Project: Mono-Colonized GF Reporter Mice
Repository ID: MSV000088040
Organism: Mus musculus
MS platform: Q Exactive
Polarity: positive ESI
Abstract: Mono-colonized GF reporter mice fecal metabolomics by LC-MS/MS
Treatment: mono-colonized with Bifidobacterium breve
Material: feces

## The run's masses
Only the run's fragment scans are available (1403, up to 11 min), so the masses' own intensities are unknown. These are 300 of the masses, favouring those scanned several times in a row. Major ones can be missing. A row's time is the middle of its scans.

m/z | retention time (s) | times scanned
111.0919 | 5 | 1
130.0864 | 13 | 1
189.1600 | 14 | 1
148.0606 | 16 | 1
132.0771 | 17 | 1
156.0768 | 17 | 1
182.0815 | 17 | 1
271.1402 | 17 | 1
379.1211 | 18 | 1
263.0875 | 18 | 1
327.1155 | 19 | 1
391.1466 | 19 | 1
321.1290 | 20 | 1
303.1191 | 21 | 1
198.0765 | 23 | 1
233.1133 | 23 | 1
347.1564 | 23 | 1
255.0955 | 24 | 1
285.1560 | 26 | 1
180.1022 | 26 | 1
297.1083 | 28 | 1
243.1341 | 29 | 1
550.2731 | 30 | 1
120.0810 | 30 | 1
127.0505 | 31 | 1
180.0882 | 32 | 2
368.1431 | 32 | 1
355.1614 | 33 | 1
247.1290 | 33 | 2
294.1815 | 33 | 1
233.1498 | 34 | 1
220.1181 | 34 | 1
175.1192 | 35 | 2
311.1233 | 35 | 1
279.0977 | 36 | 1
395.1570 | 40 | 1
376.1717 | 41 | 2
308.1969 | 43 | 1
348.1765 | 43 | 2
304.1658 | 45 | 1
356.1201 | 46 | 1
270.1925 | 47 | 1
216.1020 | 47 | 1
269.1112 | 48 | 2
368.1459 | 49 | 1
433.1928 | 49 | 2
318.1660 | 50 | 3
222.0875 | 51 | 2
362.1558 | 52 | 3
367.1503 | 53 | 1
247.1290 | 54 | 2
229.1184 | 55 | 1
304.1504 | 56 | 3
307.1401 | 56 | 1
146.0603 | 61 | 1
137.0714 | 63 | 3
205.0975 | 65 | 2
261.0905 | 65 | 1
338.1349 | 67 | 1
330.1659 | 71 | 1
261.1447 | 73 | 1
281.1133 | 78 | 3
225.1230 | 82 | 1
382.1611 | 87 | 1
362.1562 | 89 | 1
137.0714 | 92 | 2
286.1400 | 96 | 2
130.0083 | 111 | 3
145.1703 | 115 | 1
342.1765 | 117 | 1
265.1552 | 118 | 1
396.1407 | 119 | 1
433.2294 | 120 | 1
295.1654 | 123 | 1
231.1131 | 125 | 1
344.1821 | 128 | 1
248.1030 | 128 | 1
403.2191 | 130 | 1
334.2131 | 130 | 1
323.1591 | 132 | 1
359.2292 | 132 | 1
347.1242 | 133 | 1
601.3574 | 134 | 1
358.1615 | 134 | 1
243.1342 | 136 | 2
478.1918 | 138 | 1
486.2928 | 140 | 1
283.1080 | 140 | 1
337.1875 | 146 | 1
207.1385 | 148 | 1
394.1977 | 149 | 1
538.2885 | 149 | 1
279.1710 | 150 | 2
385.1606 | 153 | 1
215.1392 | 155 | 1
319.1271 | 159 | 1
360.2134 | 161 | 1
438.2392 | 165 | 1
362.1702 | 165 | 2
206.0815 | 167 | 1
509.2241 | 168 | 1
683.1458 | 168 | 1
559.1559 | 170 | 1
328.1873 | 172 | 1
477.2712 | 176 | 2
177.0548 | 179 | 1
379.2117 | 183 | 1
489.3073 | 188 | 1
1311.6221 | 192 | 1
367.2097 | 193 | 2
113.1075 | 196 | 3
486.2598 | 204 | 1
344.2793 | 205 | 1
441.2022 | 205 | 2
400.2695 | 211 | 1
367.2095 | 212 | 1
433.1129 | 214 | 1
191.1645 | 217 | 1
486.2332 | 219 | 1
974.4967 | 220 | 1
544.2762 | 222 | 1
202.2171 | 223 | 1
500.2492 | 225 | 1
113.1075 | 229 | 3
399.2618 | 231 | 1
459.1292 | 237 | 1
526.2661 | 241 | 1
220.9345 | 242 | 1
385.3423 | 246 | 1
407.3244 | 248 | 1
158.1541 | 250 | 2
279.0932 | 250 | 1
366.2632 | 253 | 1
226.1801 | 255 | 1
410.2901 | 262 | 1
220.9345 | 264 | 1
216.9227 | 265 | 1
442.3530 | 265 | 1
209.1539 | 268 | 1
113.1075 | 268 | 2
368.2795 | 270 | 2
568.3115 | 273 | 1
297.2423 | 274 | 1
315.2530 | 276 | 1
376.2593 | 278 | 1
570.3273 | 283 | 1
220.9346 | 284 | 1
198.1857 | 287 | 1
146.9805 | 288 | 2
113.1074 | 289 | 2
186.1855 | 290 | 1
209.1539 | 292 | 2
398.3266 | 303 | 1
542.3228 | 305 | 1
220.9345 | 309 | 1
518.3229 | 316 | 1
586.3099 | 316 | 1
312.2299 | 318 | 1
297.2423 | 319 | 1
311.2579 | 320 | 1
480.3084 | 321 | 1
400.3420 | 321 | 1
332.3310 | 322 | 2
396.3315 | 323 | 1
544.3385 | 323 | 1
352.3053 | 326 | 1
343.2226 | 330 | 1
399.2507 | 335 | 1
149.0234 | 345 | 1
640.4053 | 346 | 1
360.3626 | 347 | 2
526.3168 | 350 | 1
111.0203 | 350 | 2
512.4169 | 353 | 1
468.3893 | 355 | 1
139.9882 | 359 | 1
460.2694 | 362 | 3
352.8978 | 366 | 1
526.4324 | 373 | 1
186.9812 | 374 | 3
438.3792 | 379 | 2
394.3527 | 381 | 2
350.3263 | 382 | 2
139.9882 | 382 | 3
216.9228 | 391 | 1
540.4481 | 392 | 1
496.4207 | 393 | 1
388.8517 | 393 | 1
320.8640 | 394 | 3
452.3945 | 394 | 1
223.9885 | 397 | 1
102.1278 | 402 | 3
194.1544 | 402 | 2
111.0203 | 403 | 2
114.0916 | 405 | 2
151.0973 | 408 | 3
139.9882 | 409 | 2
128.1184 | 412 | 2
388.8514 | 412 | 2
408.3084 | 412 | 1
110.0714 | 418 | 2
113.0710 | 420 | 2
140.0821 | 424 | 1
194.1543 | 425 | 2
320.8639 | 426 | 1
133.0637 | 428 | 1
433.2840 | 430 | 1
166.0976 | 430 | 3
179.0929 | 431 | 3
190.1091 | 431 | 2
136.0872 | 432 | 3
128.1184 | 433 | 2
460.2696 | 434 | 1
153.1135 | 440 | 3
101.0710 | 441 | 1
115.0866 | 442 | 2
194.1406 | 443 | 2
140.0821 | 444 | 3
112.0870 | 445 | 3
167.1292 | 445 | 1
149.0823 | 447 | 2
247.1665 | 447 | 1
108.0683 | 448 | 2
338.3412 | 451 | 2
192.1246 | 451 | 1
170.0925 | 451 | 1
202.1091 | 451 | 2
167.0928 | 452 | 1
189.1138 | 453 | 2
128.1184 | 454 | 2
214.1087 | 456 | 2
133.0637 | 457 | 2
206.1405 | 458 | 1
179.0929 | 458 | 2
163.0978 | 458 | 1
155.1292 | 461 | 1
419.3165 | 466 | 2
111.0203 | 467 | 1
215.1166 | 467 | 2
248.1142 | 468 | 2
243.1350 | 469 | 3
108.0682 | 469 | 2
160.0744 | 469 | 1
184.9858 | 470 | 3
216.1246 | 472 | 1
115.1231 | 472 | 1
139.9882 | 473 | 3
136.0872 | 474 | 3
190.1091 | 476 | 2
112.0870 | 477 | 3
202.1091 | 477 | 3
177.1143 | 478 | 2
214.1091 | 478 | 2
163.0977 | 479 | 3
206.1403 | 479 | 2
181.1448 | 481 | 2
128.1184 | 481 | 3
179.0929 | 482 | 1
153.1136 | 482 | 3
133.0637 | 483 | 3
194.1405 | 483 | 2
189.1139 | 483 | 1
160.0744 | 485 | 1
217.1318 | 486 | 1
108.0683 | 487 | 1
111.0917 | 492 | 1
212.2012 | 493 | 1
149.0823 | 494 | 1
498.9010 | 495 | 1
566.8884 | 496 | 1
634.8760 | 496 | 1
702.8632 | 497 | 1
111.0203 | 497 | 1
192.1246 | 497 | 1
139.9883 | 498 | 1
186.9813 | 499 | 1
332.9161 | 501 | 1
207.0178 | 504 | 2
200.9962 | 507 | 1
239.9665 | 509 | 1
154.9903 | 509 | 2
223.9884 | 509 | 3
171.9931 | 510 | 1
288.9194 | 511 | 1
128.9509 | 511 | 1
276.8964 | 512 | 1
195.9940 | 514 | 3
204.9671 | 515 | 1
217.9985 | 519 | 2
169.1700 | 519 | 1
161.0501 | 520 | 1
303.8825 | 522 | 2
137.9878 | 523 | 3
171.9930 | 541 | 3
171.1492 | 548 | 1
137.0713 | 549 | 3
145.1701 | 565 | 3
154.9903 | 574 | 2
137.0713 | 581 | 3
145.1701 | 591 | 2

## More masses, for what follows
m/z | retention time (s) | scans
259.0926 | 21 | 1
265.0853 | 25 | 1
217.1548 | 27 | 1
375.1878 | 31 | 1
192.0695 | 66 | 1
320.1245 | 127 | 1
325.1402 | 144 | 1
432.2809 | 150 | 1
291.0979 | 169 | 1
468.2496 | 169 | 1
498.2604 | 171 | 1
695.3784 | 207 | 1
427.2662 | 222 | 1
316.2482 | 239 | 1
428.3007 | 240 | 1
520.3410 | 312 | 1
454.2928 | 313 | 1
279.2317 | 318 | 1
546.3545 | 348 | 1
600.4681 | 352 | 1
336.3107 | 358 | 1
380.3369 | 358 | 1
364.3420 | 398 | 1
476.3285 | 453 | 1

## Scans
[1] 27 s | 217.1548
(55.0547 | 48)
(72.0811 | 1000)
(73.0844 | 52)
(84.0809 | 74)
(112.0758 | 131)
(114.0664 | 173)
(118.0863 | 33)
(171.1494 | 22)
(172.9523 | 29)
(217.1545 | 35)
Tentative: Valylvaline (C10H20N2O3, [M+H]+), CC(C)C(N)C(=O)NC(C(=O)O)C(C)C, or a close isomer. Class: Carboxylic acids and derivatives.
Fragment ions: 55.0547 = C4H7+ loss of C6H14N2O3; 72.0811 = C4H10N+ loss of C6H11NO3; 118.0863 = C5H12NO2+ loss of C5H9NO; 171.1494 = C9H19N2O+ loss of CH2O2; 217.1545 = C10H21N2O3+ (precursor)

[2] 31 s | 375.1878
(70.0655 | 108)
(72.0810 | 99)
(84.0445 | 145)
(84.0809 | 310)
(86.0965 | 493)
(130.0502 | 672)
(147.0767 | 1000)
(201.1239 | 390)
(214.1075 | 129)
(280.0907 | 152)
Tentatively Leu-Asp-Gln, CC(C)CC(N)C(=O)NC(CC(=O)O)C(=O)NC(CCC(N)=O)C(=O)O or a related isomer (C15H26N4O7, [M+H]+).
Fragment ions: 70.0655 = C4H8N+; 72.0810 = C4H10N+; 84.0445 = C4H6NO+; 84.0809 = C5H10N+; 86.0965 = C5H12N+; 130.0502 = C5H8NO3+; 147.0767 = C5H11N2O3+; 201.1239 = C9H17N2O3+ loss of C6H10N2O4; 214.1075 = C10H16NO4+ loss of C5H11N3O3

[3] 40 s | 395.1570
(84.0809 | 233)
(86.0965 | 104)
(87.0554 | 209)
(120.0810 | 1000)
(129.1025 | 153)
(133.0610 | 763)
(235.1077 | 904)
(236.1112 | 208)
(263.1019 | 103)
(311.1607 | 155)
Tentatively Asp-Phe-Asn, NC(=O)CC(NC(=O)C(Cc1ccccc1)NC(=O)C(N)CC(=O)O)C(=O)O or a related isomer (C17H22N4O7, [M+H]+). Likely class: Polypeptides.
Fragment ions: 84.0809 = C5H10N+; 86.0965 = C5H12N+; 87.0554 = C3H7N2O+; 120.0810 = C8H10N+; 129.1025 = C6H13N2O+; 133.0610 = C4H9N2O3+; 235.1077 = C12H15N2O3+ loss of C5H8N2O4; 263.1019 = C13H15N2O4+ loss of C4H8N2O3; 311.1607 = C15H23N2O5+ loss of C2N2O2

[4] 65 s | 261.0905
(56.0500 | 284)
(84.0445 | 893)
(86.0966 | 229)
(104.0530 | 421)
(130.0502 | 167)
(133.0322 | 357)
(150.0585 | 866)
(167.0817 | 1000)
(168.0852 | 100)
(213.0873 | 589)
Putatively PyroGlu-Met (C10H16N2O4S, [M+H]+): CSCCC(NC(=O)C1CCC(=O)N1)C(=O)O. (Carboxylic acids and derivatives).
Fragment ions: 84.0445 = C4H6NO+ from *C1CCC(=O)N1; 86.0966 = C5H12N+ loss of C5H5NO4S; 104.0530 = C4H10NS+ loss of C6H7NO4; 130.0502 = C5H8NO3+ loss of C5H9NOS; 133.0322 = C5H9O2S+ from *C(CCSC)C(=O)O; 150.0585 = C5H12NO2S+ from *NC(CCSC)C(=O)O; 167.0817 = C8H11N2O2+ loss of C2H6O2S; 213.0873 = C9H13N2O4+ loss of CH4S

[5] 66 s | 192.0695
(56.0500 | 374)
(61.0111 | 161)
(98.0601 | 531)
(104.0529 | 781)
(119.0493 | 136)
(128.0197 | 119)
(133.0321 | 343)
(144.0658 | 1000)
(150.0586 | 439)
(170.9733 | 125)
[M+H]+, C7H13NO3S, CSCCC(N=C(C)O)C(=O)O, N-acetyl-dl-methionine [level 2] Alternative with the same formula: CCCC(=O)NC(CS)C(=O)O.
Fragment ions: 56.0500 = C3H6N+ loss of C4H8O3S; 61.0111 = C2H5S+ loss of C5H9NO3; 98.0601 = C5H8NO+ loss of C2H6O2S; 104.0529 = C4H10NS+ loss of C3H4O3; 133.0321 = C5H9O2S+ loss of C2H5NO; 144.0658 = C6H10NO3+ loss of CH4S; 150.0586 = C5H12NO2S+ loss of C2H2O

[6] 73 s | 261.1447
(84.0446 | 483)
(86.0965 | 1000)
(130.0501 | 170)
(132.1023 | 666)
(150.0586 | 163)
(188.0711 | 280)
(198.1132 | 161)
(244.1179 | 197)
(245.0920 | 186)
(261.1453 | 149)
C11H20N2O5, [M+H]+: gamma-Glutamylleucine or an isomer (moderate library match). CC(C)CC(N=C(O)CCC(N)C(=O)O)C(=O)O.
Fragment ions: 84.0446 = C4H6NO+ loss of C7H15NO4; 86.0965 = C5H12N+ loss of C6H9NO5; 130.0501 = C5H8NO3+ loss of C6H13NO2; 132.1023 = C6H14NO2+ loss of C5H7NO3; 198.1132 = C10H16NO3+ loss of CH5NO2; 244.1179 = C11H18NO5+ loss of NH3; 261.1453 = C11H21N2O5+ (precursor)

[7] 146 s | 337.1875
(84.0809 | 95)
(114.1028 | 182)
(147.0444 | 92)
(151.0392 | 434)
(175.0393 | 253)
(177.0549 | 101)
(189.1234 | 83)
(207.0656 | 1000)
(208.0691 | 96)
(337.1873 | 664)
[M+H]+ of C16H24N4O4; probably Sinapoylagmatine, COc1cc(C=CC(=O)NCCCCN=C(N)N)cc(OC)c1O or a near isomer.
Fragment ions: 84.0809 = C5H10N+; 114.1028 = C5H12N3+; 147.0444 = C9H7O2+ loss of C7H18N4O2; 151.0392 = C8H7O3+ loss of C8H18N4O; 175.0393 = C10H7O3+ loss of C6H18N4O; 177.0549 = C10H9O3+ loss of C6H16N4O; 189.1234 = C8H17N2O3+ loss of C8H8N2O; 207.0656 = C11H11O4+ loss of C5H14N4; 337.1873 = C16H25N4O4+ (precursor)
Ranked candidates for C16H24N4O4 [M+H]+: Sinapoylagmatine, COc1cc(C=CC(=O)NCCCCN=C(N)N)cc(OC)c1O, p=0.42; other, p=0.58

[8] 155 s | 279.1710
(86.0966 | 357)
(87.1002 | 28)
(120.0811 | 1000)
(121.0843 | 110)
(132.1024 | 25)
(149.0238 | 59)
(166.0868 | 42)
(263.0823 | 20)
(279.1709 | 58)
[M+H]+ of H-Phe-Leu-OH (C15H22N2O3); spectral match. CC(C)CC(NC(=O)C(N)Cc1ccccc1)C(=O)O Ambiguous: Phenylalanylisoleucine (CCC(C)C(NC(=O)C(N)Cc1ccccc1)C(=O)O) fits too.
Fragment ions: 86.0966 = C5H12N+ loss of C10H11NO3; 120.0811 = C8H10N+ loss of C7H13NO3; 132.1024 = C6H14NO2+ loss of C9H9NO; 279.1709 = C15H23N2O3+ (precursor)

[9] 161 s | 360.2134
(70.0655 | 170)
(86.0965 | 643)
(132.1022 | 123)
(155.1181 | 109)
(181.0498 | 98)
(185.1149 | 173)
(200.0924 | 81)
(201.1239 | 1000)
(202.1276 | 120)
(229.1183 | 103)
Tentatively Leu-Asp-Ile, CCC(C)C(NC(=O)C(CC(=O)O)NC(=O)C(N)CC(C)C)C(=O)O or a related isomer (C16H29N3O6, [M+H]+).
Fragment ions: 70.0655 = C4H8N+; 86.0965 = C5H12N+; 132.1022 = C6H14NO2+; 155.1181 = C8H15N2O+; 181.0498 = C9H9O4+; 200.0924 = C9H14NO4+ loss of C7H16N2O2; 201.1239 = C9H17N2O3+ loss of C7H13NO3; 229.1183 = C10H17N2O4+ loss of C6H13NO2

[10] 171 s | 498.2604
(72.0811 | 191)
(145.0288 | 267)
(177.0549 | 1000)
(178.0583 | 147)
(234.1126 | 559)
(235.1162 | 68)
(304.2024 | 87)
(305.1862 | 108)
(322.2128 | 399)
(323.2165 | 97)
Formula C27H35N3O6, ion [M+H]+. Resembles Di-feruloyl-spermidine (COc1cc(C=CC(=O)NCCCCNCCCNC(=O)C=Cc2ccc(O)c(OC)c2)ccc1O) but not peak for peak; possibly an isomer.
Fragment ions: 145.0288 = C9H5O2+; 177.0549 = C10H9O3+; 234.1126 = C13H16NO3+; 305.1862 = C17H25N2O3+ loss of C10H11NO3; 322.2128 = C17H28N3O3+ loss of C10H8O3

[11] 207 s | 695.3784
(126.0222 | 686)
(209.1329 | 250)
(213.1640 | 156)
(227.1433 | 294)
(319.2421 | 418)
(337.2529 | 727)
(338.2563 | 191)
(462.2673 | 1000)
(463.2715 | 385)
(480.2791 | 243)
Tentatively CC(CCC(=O)NCCS(=O)(=O)O)C1CCC2C3C(O)CC4CC(OC5OC(CO)C(O)C(O)C5O)CCC4(C)C3CC(O)C12C or a related isomer (C32H55NO12S, [M+NH4]+).
Fragment ions: 126.0222 = C2H8NO3S+; 213.1640 = C16H21+; 227.1433 = C16H19O+; 480.2791 = C22H42NO10+
Ranked candidates for C32H55NO12S [M+NH4]+: CC(CCC(=O)NCCS(=O)(=O)O)C1CCC2C3C(O)CC4CC(OC5OC(CO)C(O)C(O)C5O)CCC4(C)C3CC(O)C12C, p=0.16; other, p=0.84

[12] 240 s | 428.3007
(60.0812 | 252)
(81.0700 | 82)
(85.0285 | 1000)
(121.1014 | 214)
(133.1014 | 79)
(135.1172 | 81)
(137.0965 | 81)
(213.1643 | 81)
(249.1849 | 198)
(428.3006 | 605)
[M+H]+ of CAR 16:2;O2, C23H41NO6 (rule-based lipid annotation).
Fragment ions: 60.0812 = C3H10N+; 81.0700 = C6H9+; 85.0285 = C4H5O2+; 121.1014 = C9H13+; 133.1014 = C10H13+; 135.1172 = C10H15+; 137.0965 = C9H13O+; 213.1643 = C16H21+; 249.1849 = C16H25O2+ loss of C7H17NO4; 428.3006 = C23H42NO6+ (precursor)

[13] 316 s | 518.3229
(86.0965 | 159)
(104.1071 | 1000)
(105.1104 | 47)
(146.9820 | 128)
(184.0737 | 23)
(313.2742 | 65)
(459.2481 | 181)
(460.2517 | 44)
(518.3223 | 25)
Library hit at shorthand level: LPC 16:0 | C24H50NO7P | [M+Na]+.
Fragment ions: 86.0965 = C5H12N+; 104.1071 = C5H14NO+; 146.9820 = C2H5NaO4P+; 313.2742 = C19H37O3+; 459.2481 = C21H41NaO7P+ loss of C3H9N; 518.3223 = C24H50NNaO7P+ (precursor)

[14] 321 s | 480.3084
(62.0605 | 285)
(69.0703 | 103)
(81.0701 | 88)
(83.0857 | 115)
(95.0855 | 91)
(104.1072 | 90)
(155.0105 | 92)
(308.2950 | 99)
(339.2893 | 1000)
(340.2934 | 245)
LPE 18:1, C23H46NO7P, [M+H]+; lysophosphatidylethanolamine by its class-specific fragments. Double-bond position and branching are not determined.
Fragment ions: 62.0605 = C2H8NO+; 69.0703 = C5H9+; 81.0701 = C6H9+; 83.0857 = C6H11+; 95.0855 = C7H11+; 155.0105 = C3H8O5P+; 308.2950 = C20H38NO+ loss of C3H9O6P; 339.2893 = C21H39O3+ loss of C2H8NO4P

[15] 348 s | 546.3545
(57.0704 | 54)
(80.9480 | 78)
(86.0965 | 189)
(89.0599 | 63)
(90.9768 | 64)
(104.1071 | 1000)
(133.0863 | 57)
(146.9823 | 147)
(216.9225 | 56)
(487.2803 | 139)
Level 3: C26H54NO7P | [M+Na]+ | LPC 18:0 or isomer. The spectrum gives chain length, not branching or attachment site. Class: lysophosphatidylcholine.
Fragment ions: 86.0965 = C5H12N+; 104.1071 = C5H14NO+; 146.9823 = C2H5NaO4P+; 487.2803 = C23H45NaO7P+ loss of C3H9N

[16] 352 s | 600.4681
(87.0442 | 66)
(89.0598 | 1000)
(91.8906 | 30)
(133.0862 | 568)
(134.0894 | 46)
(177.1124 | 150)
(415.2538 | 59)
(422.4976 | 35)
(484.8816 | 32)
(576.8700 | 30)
[M+NH4]+ of C30H62O10; probably Polidocanol, CCCCCCCCCCCCOCCOCCOCCOCCOCCOCCOCCOCCOCCO or a near isomer. Likely class: Organooxygen compounds.
Fragment ions: 87.0442 = C4H7O2+; 89.0598 = C4H9O2+; 133.0862 = C6H13O3+; 177.1124 = C8H17O4+; 415.2538 = C18H39O10+ loss of C12H27N

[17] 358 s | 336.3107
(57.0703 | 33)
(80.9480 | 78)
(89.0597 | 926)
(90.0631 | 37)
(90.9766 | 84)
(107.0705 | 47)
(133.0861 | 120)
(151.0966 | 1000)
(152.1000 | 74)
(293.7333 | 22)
[M+NH4]+ of C18H38O4; probably Triethylene Glycol Monododecyl Ether, CCCCCCCCCCCCOCCOCCOCCO or a near isomer. Likely class: Organooxygen compounds.
Fragment ions: 107.0705 = C4H11O3+; 151.0966 = C6H15O4+ loss of C12H27N

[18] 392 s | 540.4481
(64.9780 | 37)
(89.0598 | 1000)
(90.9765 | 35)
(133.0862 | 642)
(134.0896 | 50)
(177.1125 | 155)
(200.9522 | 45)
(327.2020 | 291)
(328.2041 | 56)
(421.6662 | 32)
Tentatively CCCCCCCCCCCCCCOCCOCCOCCOCCOCCOCCOCCO or a related isomer (C28H58O8, [M+NH4]+). Likely class: Organooxygen compounds.
Fragment ions: 327.2020 = C14H31O8+

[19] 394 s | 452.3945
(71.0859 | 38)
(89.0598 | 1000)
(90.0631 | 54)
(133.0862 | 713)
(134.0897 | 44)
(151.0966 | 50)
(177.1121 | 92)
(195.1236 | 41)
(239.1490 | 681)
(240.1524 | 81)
[M+NH4]+ of C24H50O6; probably CCCCCCCCCCCCCCOCCOCCOCCOCCOCCO or a near isomer. Likely class: Organooxygen compounds.
Fragment ions: 151.0966 = C6H15O4+; 195.1236 = C8H19O5+; 239.1490 = C10H23O6+

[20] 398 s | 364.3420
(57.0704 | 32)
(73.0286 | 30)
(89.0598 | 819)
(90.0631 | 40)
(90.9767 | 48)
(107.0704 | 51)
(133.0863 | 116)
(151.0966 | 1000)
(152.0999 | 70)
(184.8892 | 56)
Tentatively 2-[2-(2-tetradecoxyethoxy)ethoxy]ethanol, CCCCCCCCCCCCCCOCCOCCOCCO or a related isomer (C20H42O4, [M+NH4]+). Likely class: Organooxygen compounds.
Fragment ions: 107.0704 = C4H11O3+; 151.0966 = C6H15O4+

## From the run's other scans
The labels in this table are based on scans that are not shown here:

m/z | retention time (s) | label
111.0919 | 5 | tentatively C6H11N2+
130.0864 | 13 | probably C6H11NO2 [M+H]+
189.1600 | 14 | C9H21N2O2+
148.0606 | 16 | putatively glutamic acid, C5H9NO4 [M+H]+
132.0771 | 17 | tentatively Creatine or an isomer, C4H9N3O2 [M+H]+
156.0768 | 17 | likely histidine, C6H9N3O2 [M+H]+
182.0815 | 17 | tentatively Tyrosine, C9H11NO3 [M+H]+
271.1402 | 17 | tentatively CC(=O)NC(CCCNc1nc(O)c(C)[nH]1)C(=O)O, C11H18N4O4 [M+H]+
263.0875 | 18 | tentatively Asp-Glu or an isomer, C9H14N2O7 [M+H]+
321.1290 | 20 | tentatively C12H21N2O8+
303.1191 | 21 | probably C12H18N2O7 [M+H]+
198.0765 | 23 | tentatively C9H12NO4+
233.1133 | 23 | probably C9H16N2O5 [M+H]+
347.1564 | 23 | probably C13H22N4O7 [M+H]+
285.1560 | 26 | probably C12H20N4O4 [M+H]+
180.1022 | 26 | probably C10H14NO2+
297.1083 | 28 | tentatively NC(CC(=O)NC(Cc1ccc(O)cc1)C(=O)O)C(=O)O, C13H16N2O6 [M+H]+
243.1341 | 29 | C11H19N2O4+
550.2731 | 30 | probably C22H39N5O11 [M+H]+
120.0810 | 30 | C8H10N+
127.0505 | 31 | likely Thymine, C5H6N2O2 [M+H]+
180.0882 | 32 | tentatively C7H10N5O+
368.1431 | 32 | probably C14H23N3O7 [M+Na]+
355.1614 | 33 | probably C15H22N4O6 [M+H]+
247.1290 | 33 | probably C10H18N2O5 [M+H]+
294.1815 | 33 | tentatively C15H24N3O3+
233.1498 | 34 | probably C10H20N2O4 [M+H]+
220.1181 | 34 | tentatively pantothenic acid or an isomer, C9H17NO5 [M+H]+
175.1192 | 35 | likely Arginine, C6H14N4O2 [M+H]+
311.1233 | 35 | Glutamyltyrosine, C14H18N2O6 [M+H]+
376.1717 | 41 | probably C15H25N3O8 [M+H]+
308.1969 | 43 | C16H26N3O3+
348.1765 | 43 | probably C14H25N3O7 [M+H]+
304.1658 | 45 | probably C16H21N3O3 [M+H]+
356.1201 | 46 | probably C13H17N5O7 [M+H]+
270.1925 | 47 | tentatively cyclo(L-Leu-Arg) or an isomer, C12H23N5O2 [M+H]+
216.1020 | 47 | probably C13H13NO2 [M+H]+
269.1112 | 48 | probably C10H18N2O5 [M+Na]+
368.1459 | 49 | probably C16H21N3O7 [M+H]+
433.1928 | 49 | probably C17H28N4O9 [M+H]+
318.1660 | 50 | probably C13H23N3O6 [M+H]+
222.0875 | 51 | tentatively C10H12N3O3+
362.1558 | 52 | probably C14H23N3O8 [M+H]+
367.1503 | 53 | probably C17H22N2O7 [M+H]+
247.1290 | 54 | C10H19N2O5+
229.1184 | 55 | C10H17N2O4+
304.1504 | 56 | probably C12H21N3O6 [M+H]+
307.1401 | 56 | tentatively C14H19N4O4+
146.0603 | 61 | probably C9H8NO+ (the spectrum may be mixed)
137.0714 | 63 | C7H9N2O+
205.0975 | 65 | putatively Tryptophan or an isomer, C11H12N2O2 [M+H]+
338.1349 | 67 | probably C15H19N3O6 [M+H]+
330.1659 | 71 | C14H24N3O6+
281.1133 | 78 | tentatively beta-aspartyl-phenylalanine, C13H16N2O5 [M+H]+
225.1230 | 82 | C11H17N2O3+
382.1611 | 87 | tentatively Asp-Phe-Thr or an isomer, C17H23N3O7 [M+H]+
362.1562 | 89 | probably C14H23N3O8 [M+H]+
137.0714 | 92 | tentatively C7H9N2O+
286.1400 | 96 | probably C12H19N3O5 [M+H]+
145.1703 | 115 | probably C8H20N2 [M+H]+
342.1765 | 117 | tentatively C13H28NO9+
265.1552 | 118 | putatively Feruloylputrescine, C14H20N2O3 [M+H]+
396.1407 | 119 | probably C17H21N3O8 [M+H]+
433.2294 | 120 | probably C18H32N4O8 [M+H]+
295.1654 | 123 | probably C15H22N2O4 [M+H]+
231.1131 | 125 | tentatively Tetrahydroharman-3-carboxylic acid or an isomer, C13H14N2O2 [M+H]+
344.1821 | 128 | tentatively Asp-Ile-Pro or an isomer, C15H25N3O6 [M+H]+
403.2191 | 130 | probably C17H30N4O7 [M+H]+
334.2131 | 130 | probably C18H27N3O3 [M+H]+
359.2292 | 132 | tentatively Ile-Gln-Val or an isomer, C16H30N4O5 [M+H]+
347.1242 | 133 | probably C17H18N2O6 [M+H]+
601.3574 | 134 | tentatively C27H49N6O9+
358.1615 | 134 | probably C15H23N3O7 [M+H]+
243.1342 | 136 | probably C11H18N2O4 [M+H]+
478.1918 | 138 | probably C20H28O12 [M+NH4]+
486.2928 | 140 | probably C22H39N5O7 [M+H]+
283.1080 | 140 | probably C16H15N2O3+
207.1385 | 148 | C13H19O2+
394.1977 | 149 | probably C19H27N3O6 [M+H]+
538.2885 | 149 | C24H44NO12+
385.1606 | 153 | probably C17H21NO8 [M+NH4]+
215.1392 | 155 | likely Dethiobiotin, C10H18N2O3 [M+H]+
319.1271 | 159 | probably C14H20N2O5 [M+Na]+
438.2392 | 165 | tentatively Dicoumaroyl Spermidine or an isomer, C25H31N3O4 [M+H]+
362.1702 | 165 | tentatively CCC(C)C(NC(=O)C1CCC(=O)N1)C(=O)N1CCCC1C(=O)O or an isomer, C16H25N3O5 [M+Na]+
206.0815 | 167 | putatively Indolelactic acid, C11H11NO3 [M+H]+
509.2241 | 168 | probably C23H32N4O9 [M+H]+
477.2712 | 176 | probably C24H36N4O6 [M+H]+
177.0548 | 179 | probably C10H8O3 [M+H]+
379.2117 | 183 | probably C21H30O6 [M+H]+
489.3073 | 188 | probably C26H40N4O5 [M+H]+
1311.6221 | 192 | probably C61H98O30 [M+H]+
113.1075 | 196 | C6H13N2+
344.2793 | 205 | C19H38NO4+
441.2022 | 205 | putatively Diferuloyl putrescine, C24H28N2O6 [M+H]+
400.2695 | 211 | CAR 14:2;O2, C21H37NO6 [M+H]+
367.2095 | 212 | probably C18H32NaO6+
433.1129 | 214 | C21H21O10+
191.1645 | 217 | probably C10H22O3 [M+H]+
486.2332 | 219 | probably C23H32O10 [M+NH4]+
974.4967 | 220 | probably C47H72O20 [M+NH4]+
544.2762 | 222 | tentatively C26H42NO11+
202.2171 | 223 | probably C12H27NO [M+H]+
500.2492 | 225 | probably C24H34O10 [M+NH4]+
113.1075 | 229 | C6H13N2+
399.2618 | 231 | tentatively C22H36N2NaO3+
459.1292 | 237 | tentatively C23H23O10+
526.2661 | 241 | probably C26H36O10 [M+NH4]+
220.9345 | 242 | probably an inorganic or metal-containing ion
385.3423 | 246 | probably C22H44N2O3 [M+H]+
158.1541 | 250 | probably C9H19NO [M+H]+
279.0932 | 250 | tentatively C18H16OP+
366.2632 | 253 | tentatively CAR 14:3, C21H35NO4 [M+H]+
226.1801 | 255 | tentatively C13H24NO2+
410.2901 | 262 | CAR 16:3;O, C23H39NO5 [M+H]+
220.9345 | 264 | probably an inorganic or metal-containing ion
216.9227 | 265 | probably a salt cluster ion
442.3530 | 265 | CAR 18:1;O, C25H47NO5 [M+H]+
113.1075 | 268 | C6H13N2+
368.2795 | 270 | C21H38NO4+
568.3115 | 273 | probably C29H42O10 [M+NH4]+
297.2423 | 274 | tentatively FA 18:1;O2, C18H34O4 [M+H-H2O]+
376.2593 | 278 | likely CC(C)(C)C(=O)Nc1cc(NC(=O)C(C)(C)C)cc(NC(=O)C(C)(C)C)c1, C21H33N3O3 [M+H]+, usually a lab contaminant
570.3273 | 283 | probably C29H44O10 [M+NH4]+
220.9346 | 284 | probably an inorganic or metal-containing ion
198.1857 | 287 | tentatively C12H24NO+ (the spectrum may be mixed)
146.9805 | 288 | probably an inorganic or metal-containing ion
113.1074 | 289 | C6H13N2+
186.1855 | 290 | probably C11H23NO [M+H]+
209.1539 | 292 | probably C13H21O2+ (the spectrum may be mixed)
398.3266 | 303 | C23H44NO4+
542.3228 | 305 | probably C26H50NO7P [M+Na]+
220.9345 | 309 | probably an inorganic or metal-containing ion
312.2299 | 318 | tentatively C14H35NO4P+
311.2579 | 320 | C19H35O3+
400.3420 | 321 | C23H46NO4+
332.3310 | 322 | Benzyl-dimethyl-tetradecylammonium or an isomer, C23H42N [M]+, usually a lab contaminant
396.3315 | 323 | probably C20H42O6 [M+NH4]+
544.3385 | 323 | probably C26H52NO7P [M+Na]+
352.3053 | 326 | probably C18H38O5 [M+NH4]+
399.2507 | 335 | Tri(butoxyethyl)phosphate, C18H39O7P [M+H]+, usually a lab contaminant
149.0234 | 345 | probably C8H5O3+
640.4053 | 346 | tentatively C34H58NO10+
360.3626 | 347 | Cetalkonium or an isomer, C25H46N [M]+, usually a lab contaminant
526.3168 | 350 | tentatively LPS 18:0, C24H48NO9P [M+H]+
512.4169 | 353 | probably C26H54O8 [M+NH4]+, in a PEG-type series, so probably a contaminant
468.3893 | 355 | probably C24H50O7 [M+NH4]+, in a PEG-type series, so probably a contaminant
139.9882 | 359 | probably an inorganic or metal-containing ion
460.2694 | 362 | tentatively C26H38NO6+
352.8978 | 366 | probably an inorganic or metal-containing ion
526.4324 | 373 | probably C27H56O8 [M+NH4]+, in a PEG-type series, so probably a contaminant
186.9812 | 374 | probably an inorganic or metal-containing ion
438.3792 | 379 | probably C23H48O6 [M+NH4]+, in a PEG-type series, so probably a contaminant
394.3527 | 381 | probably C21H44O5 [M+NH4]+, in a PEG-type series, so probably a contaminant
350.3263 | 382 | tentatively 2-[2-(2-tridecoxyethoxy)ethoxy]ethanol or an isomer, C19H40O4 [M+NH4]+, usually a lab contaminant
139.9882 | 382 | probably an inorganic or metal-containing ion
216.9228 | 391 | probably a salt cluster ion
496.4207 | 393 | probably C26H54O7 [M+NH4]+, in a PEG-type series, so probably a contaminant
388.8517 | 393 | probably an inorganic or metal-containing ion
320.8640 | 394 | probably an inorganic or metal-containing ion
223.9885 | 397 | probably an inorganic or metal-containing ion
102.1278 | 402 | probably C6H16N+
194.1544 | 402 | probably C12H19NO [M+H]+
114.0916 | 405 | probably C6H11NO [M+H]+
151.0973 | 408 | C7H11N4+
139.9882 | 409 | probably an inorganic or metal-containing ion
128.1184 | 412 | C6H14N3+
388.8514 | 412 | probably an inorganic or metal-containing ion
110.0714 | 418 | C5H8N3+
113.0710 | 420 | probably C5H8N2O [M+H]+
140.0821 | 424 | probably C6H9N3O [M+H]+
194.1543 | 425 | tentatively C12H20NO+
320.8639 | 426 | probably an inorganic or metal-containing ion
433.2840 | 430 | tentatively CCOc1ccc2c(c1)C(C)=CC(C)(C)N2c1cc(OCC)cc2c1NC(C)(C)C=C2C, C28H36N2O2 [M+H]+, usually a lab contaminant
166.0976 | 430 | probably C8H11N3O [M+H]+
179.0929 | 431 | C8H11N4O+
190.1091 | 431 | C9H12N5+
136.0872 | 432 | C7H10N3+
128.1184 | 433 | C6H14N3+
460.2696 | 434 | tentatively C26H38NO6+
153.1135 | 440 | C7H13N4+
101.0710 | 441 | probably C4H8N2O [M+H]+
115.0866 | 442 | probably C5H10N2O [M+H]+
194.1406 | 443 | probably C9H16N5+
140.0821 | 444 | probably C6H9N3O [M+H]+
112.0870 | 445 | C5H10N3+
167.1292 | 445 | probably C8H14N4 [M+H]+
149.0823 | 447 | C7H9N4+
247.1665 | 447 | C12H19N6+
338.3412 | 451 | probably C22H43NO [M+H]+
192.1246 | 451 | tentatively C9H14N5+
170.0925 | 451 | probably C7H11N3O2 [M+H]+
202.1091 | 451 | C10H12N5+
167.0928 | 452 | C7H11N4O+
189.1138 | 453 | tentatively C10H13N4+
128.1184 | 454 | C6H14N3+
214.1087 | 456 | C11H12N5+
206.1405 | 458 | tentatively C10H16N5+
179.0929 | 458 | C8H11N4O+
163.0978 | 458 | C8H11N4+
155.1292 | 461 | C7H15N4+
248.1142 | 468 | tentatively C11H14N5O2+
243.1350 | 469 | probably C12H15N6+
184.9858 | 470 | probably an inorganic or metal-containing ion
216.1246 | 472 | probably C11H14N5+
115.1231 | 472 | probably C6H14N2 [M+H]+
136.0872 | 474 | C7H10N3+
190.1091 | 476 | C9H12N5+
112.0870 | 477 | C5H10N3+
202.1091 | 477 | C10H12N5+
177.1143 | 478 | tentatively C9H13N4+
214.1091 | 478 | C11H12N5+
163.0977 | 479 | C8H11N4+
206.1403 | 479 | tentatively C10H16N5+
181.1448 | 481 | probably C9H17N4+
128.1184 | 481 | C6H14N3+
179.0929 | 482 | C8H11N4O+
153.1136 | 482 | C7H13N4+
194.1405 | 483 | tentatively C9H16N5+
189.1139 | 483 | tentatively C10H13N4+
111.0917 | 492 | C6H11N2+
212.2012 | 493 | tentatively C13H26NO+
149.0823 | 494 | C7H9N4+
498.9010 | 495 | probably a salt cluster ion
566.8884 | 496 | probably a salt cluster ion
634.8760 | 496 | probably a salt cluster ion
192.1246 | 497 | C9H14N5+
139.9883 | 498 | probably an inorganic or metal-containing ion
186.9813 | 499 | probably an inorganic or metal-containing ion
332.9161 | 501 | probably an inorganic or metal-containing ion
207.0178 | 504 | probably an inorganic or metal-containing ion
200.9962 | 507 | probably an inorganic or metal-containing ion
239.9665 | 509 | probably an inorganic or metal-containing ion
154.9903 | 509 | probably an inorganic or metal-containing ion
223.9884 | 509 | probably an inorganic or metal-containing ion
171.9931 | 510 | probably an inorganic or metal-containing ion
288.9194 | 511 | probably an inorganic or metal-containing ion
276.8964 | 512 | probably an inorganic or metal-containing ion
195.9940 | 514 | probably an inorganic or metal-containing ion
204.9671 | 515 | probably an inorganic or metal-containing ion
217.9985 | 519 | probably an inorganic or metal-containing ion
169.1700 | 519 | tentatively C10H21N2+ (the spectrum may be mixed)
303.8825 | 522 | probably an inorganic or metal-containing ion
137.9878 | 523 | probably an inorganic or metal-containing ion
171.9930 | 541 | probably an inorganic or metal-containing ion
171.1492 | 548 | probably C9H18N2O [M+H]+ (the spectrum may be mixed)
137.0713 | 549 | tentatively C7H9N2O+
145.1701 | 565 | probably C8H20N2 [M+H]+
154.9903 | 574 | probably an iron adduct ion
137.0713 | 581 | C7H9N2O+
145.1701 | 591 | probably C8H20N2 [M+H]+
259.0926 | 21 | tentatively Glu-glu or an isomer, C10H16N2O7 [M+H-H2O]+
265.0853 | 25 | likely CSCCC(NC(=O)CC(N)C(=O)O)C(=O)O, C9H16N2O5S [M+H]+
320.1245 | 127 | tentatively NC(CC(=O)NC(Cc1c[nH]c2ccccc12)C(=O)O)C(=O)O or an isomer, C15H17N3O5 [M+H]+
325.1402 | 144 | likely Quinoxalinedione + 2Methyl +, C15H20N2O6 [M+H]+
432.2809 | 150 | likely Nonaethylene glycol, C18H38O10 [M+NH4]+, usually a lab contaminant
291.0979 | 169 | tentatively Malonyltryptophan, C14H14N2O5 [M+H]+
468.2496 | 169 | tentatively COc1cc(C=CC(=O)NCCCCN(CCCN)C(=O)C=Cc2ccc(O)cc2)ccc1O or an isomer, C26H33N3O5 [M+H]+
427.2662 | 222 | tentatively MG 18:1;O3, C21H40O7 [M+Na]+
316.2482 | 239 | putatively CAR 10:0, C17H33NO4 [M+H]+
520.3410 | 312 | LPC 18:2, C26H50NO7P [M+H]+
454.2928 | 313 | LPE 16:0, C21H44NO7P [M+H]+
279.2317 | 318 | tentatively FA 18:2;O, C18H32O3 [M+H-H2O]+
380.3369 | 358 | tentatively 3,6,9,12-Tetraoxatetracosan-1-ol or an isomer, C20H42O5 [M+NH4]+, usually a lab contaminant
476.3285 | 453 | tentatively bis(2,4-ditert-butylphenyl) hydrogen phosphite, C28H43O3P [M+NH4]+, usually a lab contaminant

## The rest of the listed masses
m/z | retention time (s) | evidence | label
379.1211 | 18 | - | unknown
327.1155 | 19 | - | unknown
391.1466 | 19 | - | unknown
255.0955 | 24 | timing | probably [M+Na]+ of the molecule that gives 233.1133 (C9H16N2O5)
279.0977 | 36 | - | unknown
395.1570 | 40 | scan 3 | tentatively Asp-Phe-Asn or an isomer, C17H22N4O7 [M+H]+
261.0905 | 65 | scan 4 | putatively PyroGlu-Met, C10H16N2O4S [M+H]+
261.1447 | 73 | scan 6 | tentatively gamma-Glutamylleucine or an isomer, C11H20N2O5 [M+H]+
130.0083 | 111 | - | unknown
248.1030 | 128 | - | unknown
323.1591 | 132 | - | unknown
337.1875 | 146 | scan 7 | likely Sinapoylagmatine or an isomer, C16H24N4O4 [M+H]+
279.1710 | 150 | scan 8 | putatively H-Phe-Leu-OH or an isomer, C15H22N2O3 [M+H]+
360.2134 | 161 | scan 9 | tentatively Leu-Asp-Ile or an isomer, C16H29N3O6 [M+H]+
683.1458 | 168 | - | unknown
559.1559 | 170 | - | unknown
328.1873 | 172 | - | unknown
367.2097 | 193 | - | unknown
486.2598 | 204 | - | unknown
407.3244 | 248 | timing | probably [M+Na]+ of the molecule that gives 385.3423 (C22H44N2O3)
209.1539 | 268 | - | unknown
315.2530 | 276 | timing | probably [M+H]+ of the molecule that gives 297.2423 (tentatively FA 18:1;O2)
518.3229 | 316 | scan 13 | putatively LPC 16:0, C24H50NO7P [M+Na]+
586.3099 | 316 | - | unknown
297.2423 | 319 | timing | probably [M+H]+ of the molecule that gives 279.2317 (tentatively FA 18:2;O)
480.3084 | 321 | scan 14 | LPE 18:1, C23H46NO7P [M+H]+
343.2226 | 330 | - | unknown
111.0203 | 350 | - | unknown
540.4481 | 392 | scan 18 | tentatively CCCCCCCCCCCCCCOCCOCCOCCOCCOCCOCCOCCO or an isomer, C28H58O8 [M+NH4]+, usually a lab contaminant
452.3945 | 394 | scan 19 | likely CCCCCCCCCCCCCCOCCOCCOCCOCCOCCO or an isomer, C24H50O6 [M+NH4]+, usually a lab contaminant
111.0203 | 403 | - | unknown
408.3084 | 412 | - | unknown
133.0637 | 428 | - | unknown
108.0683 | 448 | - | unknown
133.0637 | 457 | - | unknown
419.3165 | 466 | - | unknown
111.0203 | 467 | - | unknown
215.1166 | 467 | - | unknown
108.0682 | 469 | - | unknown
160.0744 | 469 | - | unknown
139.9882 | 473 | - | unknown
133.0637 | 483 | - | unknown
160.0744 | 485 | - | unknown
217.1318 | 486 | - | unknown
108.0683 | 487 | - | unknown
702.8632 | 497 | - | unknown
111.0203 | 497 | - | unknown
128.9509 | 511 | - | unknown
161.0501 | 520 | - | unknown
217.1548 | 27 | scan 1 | tentatively Valylvaline or an isomer, C10H20N2O3 [M+H]+
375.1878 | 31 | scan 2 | tentatively Leu-Asp-Gln or an isomer, C15H26N4O7 [M+H]+
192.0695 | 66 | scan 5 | putatively N-acetyl-dl-methionine or an isomer, C7H13NO3S [M+H]+
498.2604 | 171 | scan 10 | tentatively Di-feruloyl-spermidine or an isomer, C27H35N3O6 [M+H]+
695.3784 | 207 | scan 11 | tentatively CC(CCC(=O)NCCS(=O)(=O)O)C1CCC2C3C(O)CC4CC(OC5OC(CO)C(O)C(O)C5O)CCC4(C)C3CC(O)C12C or an isomer, C32H55NO12S [M+NH4]+
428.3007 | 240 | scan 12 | CAR 16:2;O2, C23H41NO6 [M+H]+
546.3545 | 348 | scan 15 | tentatively LPC 18:0 or an isomer, C26H54NO7P [M+Na]+
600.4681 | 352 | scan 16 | likely Polidocanol or an isomer, C30H62O10 [M+NH4]+, usually a lab contaminant
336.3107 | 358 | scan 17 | likely Triethylene Glycol Monododecyl Ether or an isomer, C18H38O4 [M+NH4]+, usually a lab contaminant
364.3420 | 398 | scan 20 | tentatively 2-[2-(2-tetradecoxyethoxy)ethoxy]ethanol or an isomer, C20H42O4 [M+NH4]+, usually a lab contaminant

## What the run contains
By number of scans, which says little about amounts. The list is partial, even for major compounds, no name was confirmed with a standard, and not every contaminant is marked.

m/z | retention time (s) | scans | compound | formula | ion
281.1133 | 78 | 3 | tentatively beta-aspartyl-phenylalanine | C13H16N2O5 | [M+H]+
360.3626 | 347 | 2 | Cetalkonium or an isomer, usually a lab contaminant | C25H46N | [M]+
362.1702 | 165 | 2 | tentatively CCC(C)C(NC(=O)C1CCC(=O)N1)C(=O)N1CCCC1C(=O)O or an isomer | C16H25N3O5 | [M+Na]+
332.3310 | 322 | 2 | Benzyl-dimethyl-tetradecylammonium or an isomer, usually a lab contaminant | C23H42N | [M]+
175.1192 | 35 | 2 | likely Arginine | C6H14N4O2 | [M+H]+
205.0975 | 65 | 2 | putatively Tryptophan or an isomer | C11H12N2O2 | [M+H]+
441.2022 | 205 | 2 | putatively Diferuloyl putrescine | C24H28N2O6 | [M+H]+
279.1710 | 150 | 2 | putatively H-Phe-Leu-OH or an isomer | C15H22N2O3 | [M+H]+
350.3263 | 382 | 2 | tentatively 2-[2-(2-tridecoxyethoxy)ethoxy]ethanol or an isomer, usually a lab contaminant | C19H40O4 | [M+NH4]+
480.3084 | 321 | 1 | LPE 18:1 | C23H46NO7P | [M+H]+
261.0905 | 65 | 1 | putatively PyroGlu-Met | C10H16N2O4S | [M+H]+
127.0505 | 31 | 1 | likely Thymine | C5H6N2O2 | [M+H]+
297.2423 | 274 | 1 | tentatively FA 18:1;O2 | C18H34O4 | [M+H-H2O]+
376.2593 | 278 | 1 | likely CC(C)(C)C(=O)Nc1cc(NC(=O)C(C)(C)C)cc(NC(=O)C(C)(C)C)c1, usually a lab contaminant | C21H33N3O3 | [M+H]+
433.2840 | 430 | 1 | tentatively CCOc1ccc2c(c1)C(C)=CC(C)(C)N2c1cc(OCC)cc2c1NC(C)(C)C=C2C, usually a lab contaminant | C28H36N2O2 | [M+H]+
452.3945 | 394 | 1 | likely CCCCCCCCCCCCCCOCCOCCOCCOCCOCCO or an isomer, usually a lab contaminant | C24H50O6 | [M+NH4]+
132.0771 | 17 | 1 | tentatively Creatine or an isomer | C4H9N3O2 | [M+H]+
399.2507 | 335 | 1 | Tri(butoxyethyl)phosphate, usually a lab contaminant | C18H39O7P | [M+H]+
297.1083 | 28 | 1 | tentatively NC(CC(=O)NC(Cc1ccc(O)cc1)C(=O)O)C(=O)O | C13H16N2O6 | [M+H]+
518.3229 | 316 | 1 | putatively LPC 16:0 | C24H50NO7P | [M+Na]+
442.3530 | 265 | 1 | CAR 18:1;O | C25H47NO5 | [M+H]+
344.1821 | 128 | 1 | tentatively Asp-Ile-Pro or an isomer | C15H25N3O6 | [M+H]+
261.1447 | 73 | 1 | tentatively gamma-Glutamylleucine or an isomer | C11H20N2O5 | [M+H]+
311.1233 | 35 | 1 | Glutamyltyrosine | C14H18N2O6 | [M+H]+
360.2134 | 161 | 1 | tentatively Leu-Asp-Ile or an isomer | C16H29N3O6 | [M+H]+
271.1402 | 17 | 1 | tentatively CC(=O)NC(CCCNc1nc(O)c(C)[nH]1)C(=O)O | C11H18N4O4 | [M+H]+
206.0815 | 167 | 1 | putatively Indolelactic acid | C11H11NO3 | [M+H]+
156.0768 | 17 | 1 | likely histidine | C6H9N3O2 | [M+H]+
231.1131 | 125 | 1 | tentatively Tetrahydroharman-3-carboxylic acid or an isomer | C13H14N2O2 | [M+H]+
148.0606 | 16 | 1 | putatively glutamic acid | C5H9NO4 | [M+H]+
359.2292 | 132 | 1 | tentatively Ile-Gln-Val or an isomer | C16H30N4O5 | [M+H]+
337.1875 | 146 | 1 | likely Sinapoylagmatine or an isomer | C16H24N4O4 | [M+H]+
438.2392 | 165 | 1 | tentatively Dicoumaroyl Spermidine or an isomer | C25H31N3O4 | [M+H]+
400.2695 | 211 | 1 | CAR 14:2;O2 | C21H37NO6 | [M+H]+
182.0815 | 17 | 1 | tentatively Tyrosine | C9H11NO3 | [M+H]+
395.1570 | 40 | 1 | tentatively Asp-Phe-Asn or an isomer | C17H22N4O7 | [M+H]+
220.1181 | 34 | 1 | tentatively pantothenic acid or an isomer | C9H17NO5 | [M+H]+
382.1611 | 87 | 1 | tentatively Asp-Phe-Thr or an isomer | C17H23N3O7 | [M+H]+
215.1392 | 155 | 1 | likely Dethiobiotin | C10H18N2O3 | [M+H]+
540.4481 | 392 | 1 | tentatively CCCCCCCCCCCCCCOCCOCCOCCOCCOCCOCCOCCO or an isomer, usually a lab contaminant | C28H58O8 | [M+NH4]+
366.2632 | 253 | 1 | tentatively CAR 14:3 | C21H35NO4 | [M+H]+
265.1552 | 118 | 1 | putatively Feruloylputrescine | C14H20N2O3 | [M+H]+
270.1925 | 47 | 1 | tentatively cyclo(L-Leu-Arg) or an isomer | C12H23N5O2 | [M+H]+
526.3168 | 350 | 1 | tentatively LPS 18:0 | C24H48NO9P | [M+H]+
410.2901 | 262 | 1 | CAR 16:3;O | C23H39NO5 | [M+H]+
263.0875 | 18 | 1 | tentatively Asp-Glu or an isomer | C9H14N2O7 | [M+H]+
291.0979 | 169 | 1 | tentatively Malonyltryptophan | C14H14N2O5 | [M+H]+
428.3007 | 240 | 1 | CAR 16:2;O2 | C23H41NO6 | [M+H]+
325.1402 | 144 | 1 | likely Quinoxalinedione + 2Methyl + | C15H20N2O6 | [M+H]+
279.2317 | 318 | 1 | tentatively FA 18:2;O | C18H32O3 | [M+H-H2O]+
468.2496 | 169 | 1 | tentatively COc1cc(C=CC(=O)NCCCCN(CCCN)C(=O)C=Cc2ccc(O)cc2)ccc1O or an isomer | C26H33N3O5 | [M+H]+
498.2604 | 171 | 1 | tentatively Di-feruloyl-spermidine or an isomer | C27H35N3O6 | [M+H]+
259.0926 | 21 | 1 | tentatively Glu-glu or an isomer | C10H16N2O7 | [M+H-H2O]+
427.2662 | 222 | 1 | tentatively MG 18:1;O3 | C21H40O7 | [M+Na]+
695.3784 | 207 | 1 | tentatively CC(CCC(=O)NCCS(=O)(=O)O)C1CCC2C3C(O)CC4CC(OC5OC(CO)C(O)C(O)C5O)CCC4(C)C3CC(O)C12C or an isomer | C32H55NO12S | [M+NH4]+
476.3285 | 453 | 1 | tentatively bis(2,4-ditert-butylphenyl) hydrogen phosphite, usually a lab contaminant | C28H43O3P | [M+NH4]+
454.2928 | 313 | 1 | LPE 16:0 | C21H44NO7P | [M+H]+
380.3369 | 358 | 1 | tentatively 3,6,9,12-Tetraoxatetracosan-1-ol or an isomer, usually a lab contaminant | C20H42O5 | [M+NH4]+
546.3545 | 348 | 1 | tentatively LPC 18:0 or an isomer | C26H54NO7P | [M+Na]+
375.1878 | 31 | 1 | tentatively Leu-Asp-Gln or an isomer | C15H26N4O7 | [M+H]+
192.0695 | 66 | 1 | putatively N-acetyl-dl-methionine or an isomer | C7H13NO3S | [M+H]+
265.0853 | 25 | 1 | likely CSCCC(NC(=O)CC(N)C(=O)O)C(=O)O | C9H16N2O5S | [M+H]+
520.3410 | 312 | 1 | LPC 18:2 | C26H50NO7P | [M+H]+
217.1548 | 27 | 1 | tentatively Valylvaline or an isomer | C10H20N2O3 | [M+H]+
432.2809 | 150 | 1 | likely Nonaethylene glycol, usually a lab contaminant | C18H38O10 | [M+NH4]+
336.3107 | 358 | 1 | likely Triethylene Glycol Monododecyl Ether or an isomer, usually a lab contaminant | C18H38O4 | [M+NH4]+
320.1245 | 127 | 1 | tentatively NC(CC(=O)NC(Cc1c[nH]c2ccccc12)C(=O)O)C(=O)O or an isomer | C15H17N3O5 | [M+H]+
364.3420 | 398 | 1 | tentatively 2-[2-(2-tetradecoxyethoxy)ethoxy]ethanol or an isomer, usually a lab contaminant | C20H42O4 | [M+NH4]+
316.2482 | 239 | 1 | putatively CAR 10:0 | C17H33NO4 | [M+H]+
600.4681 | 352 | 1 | likely Polidocanol or an isomer, usually a lab contaminant | C30H62O10 | [M+NH4]+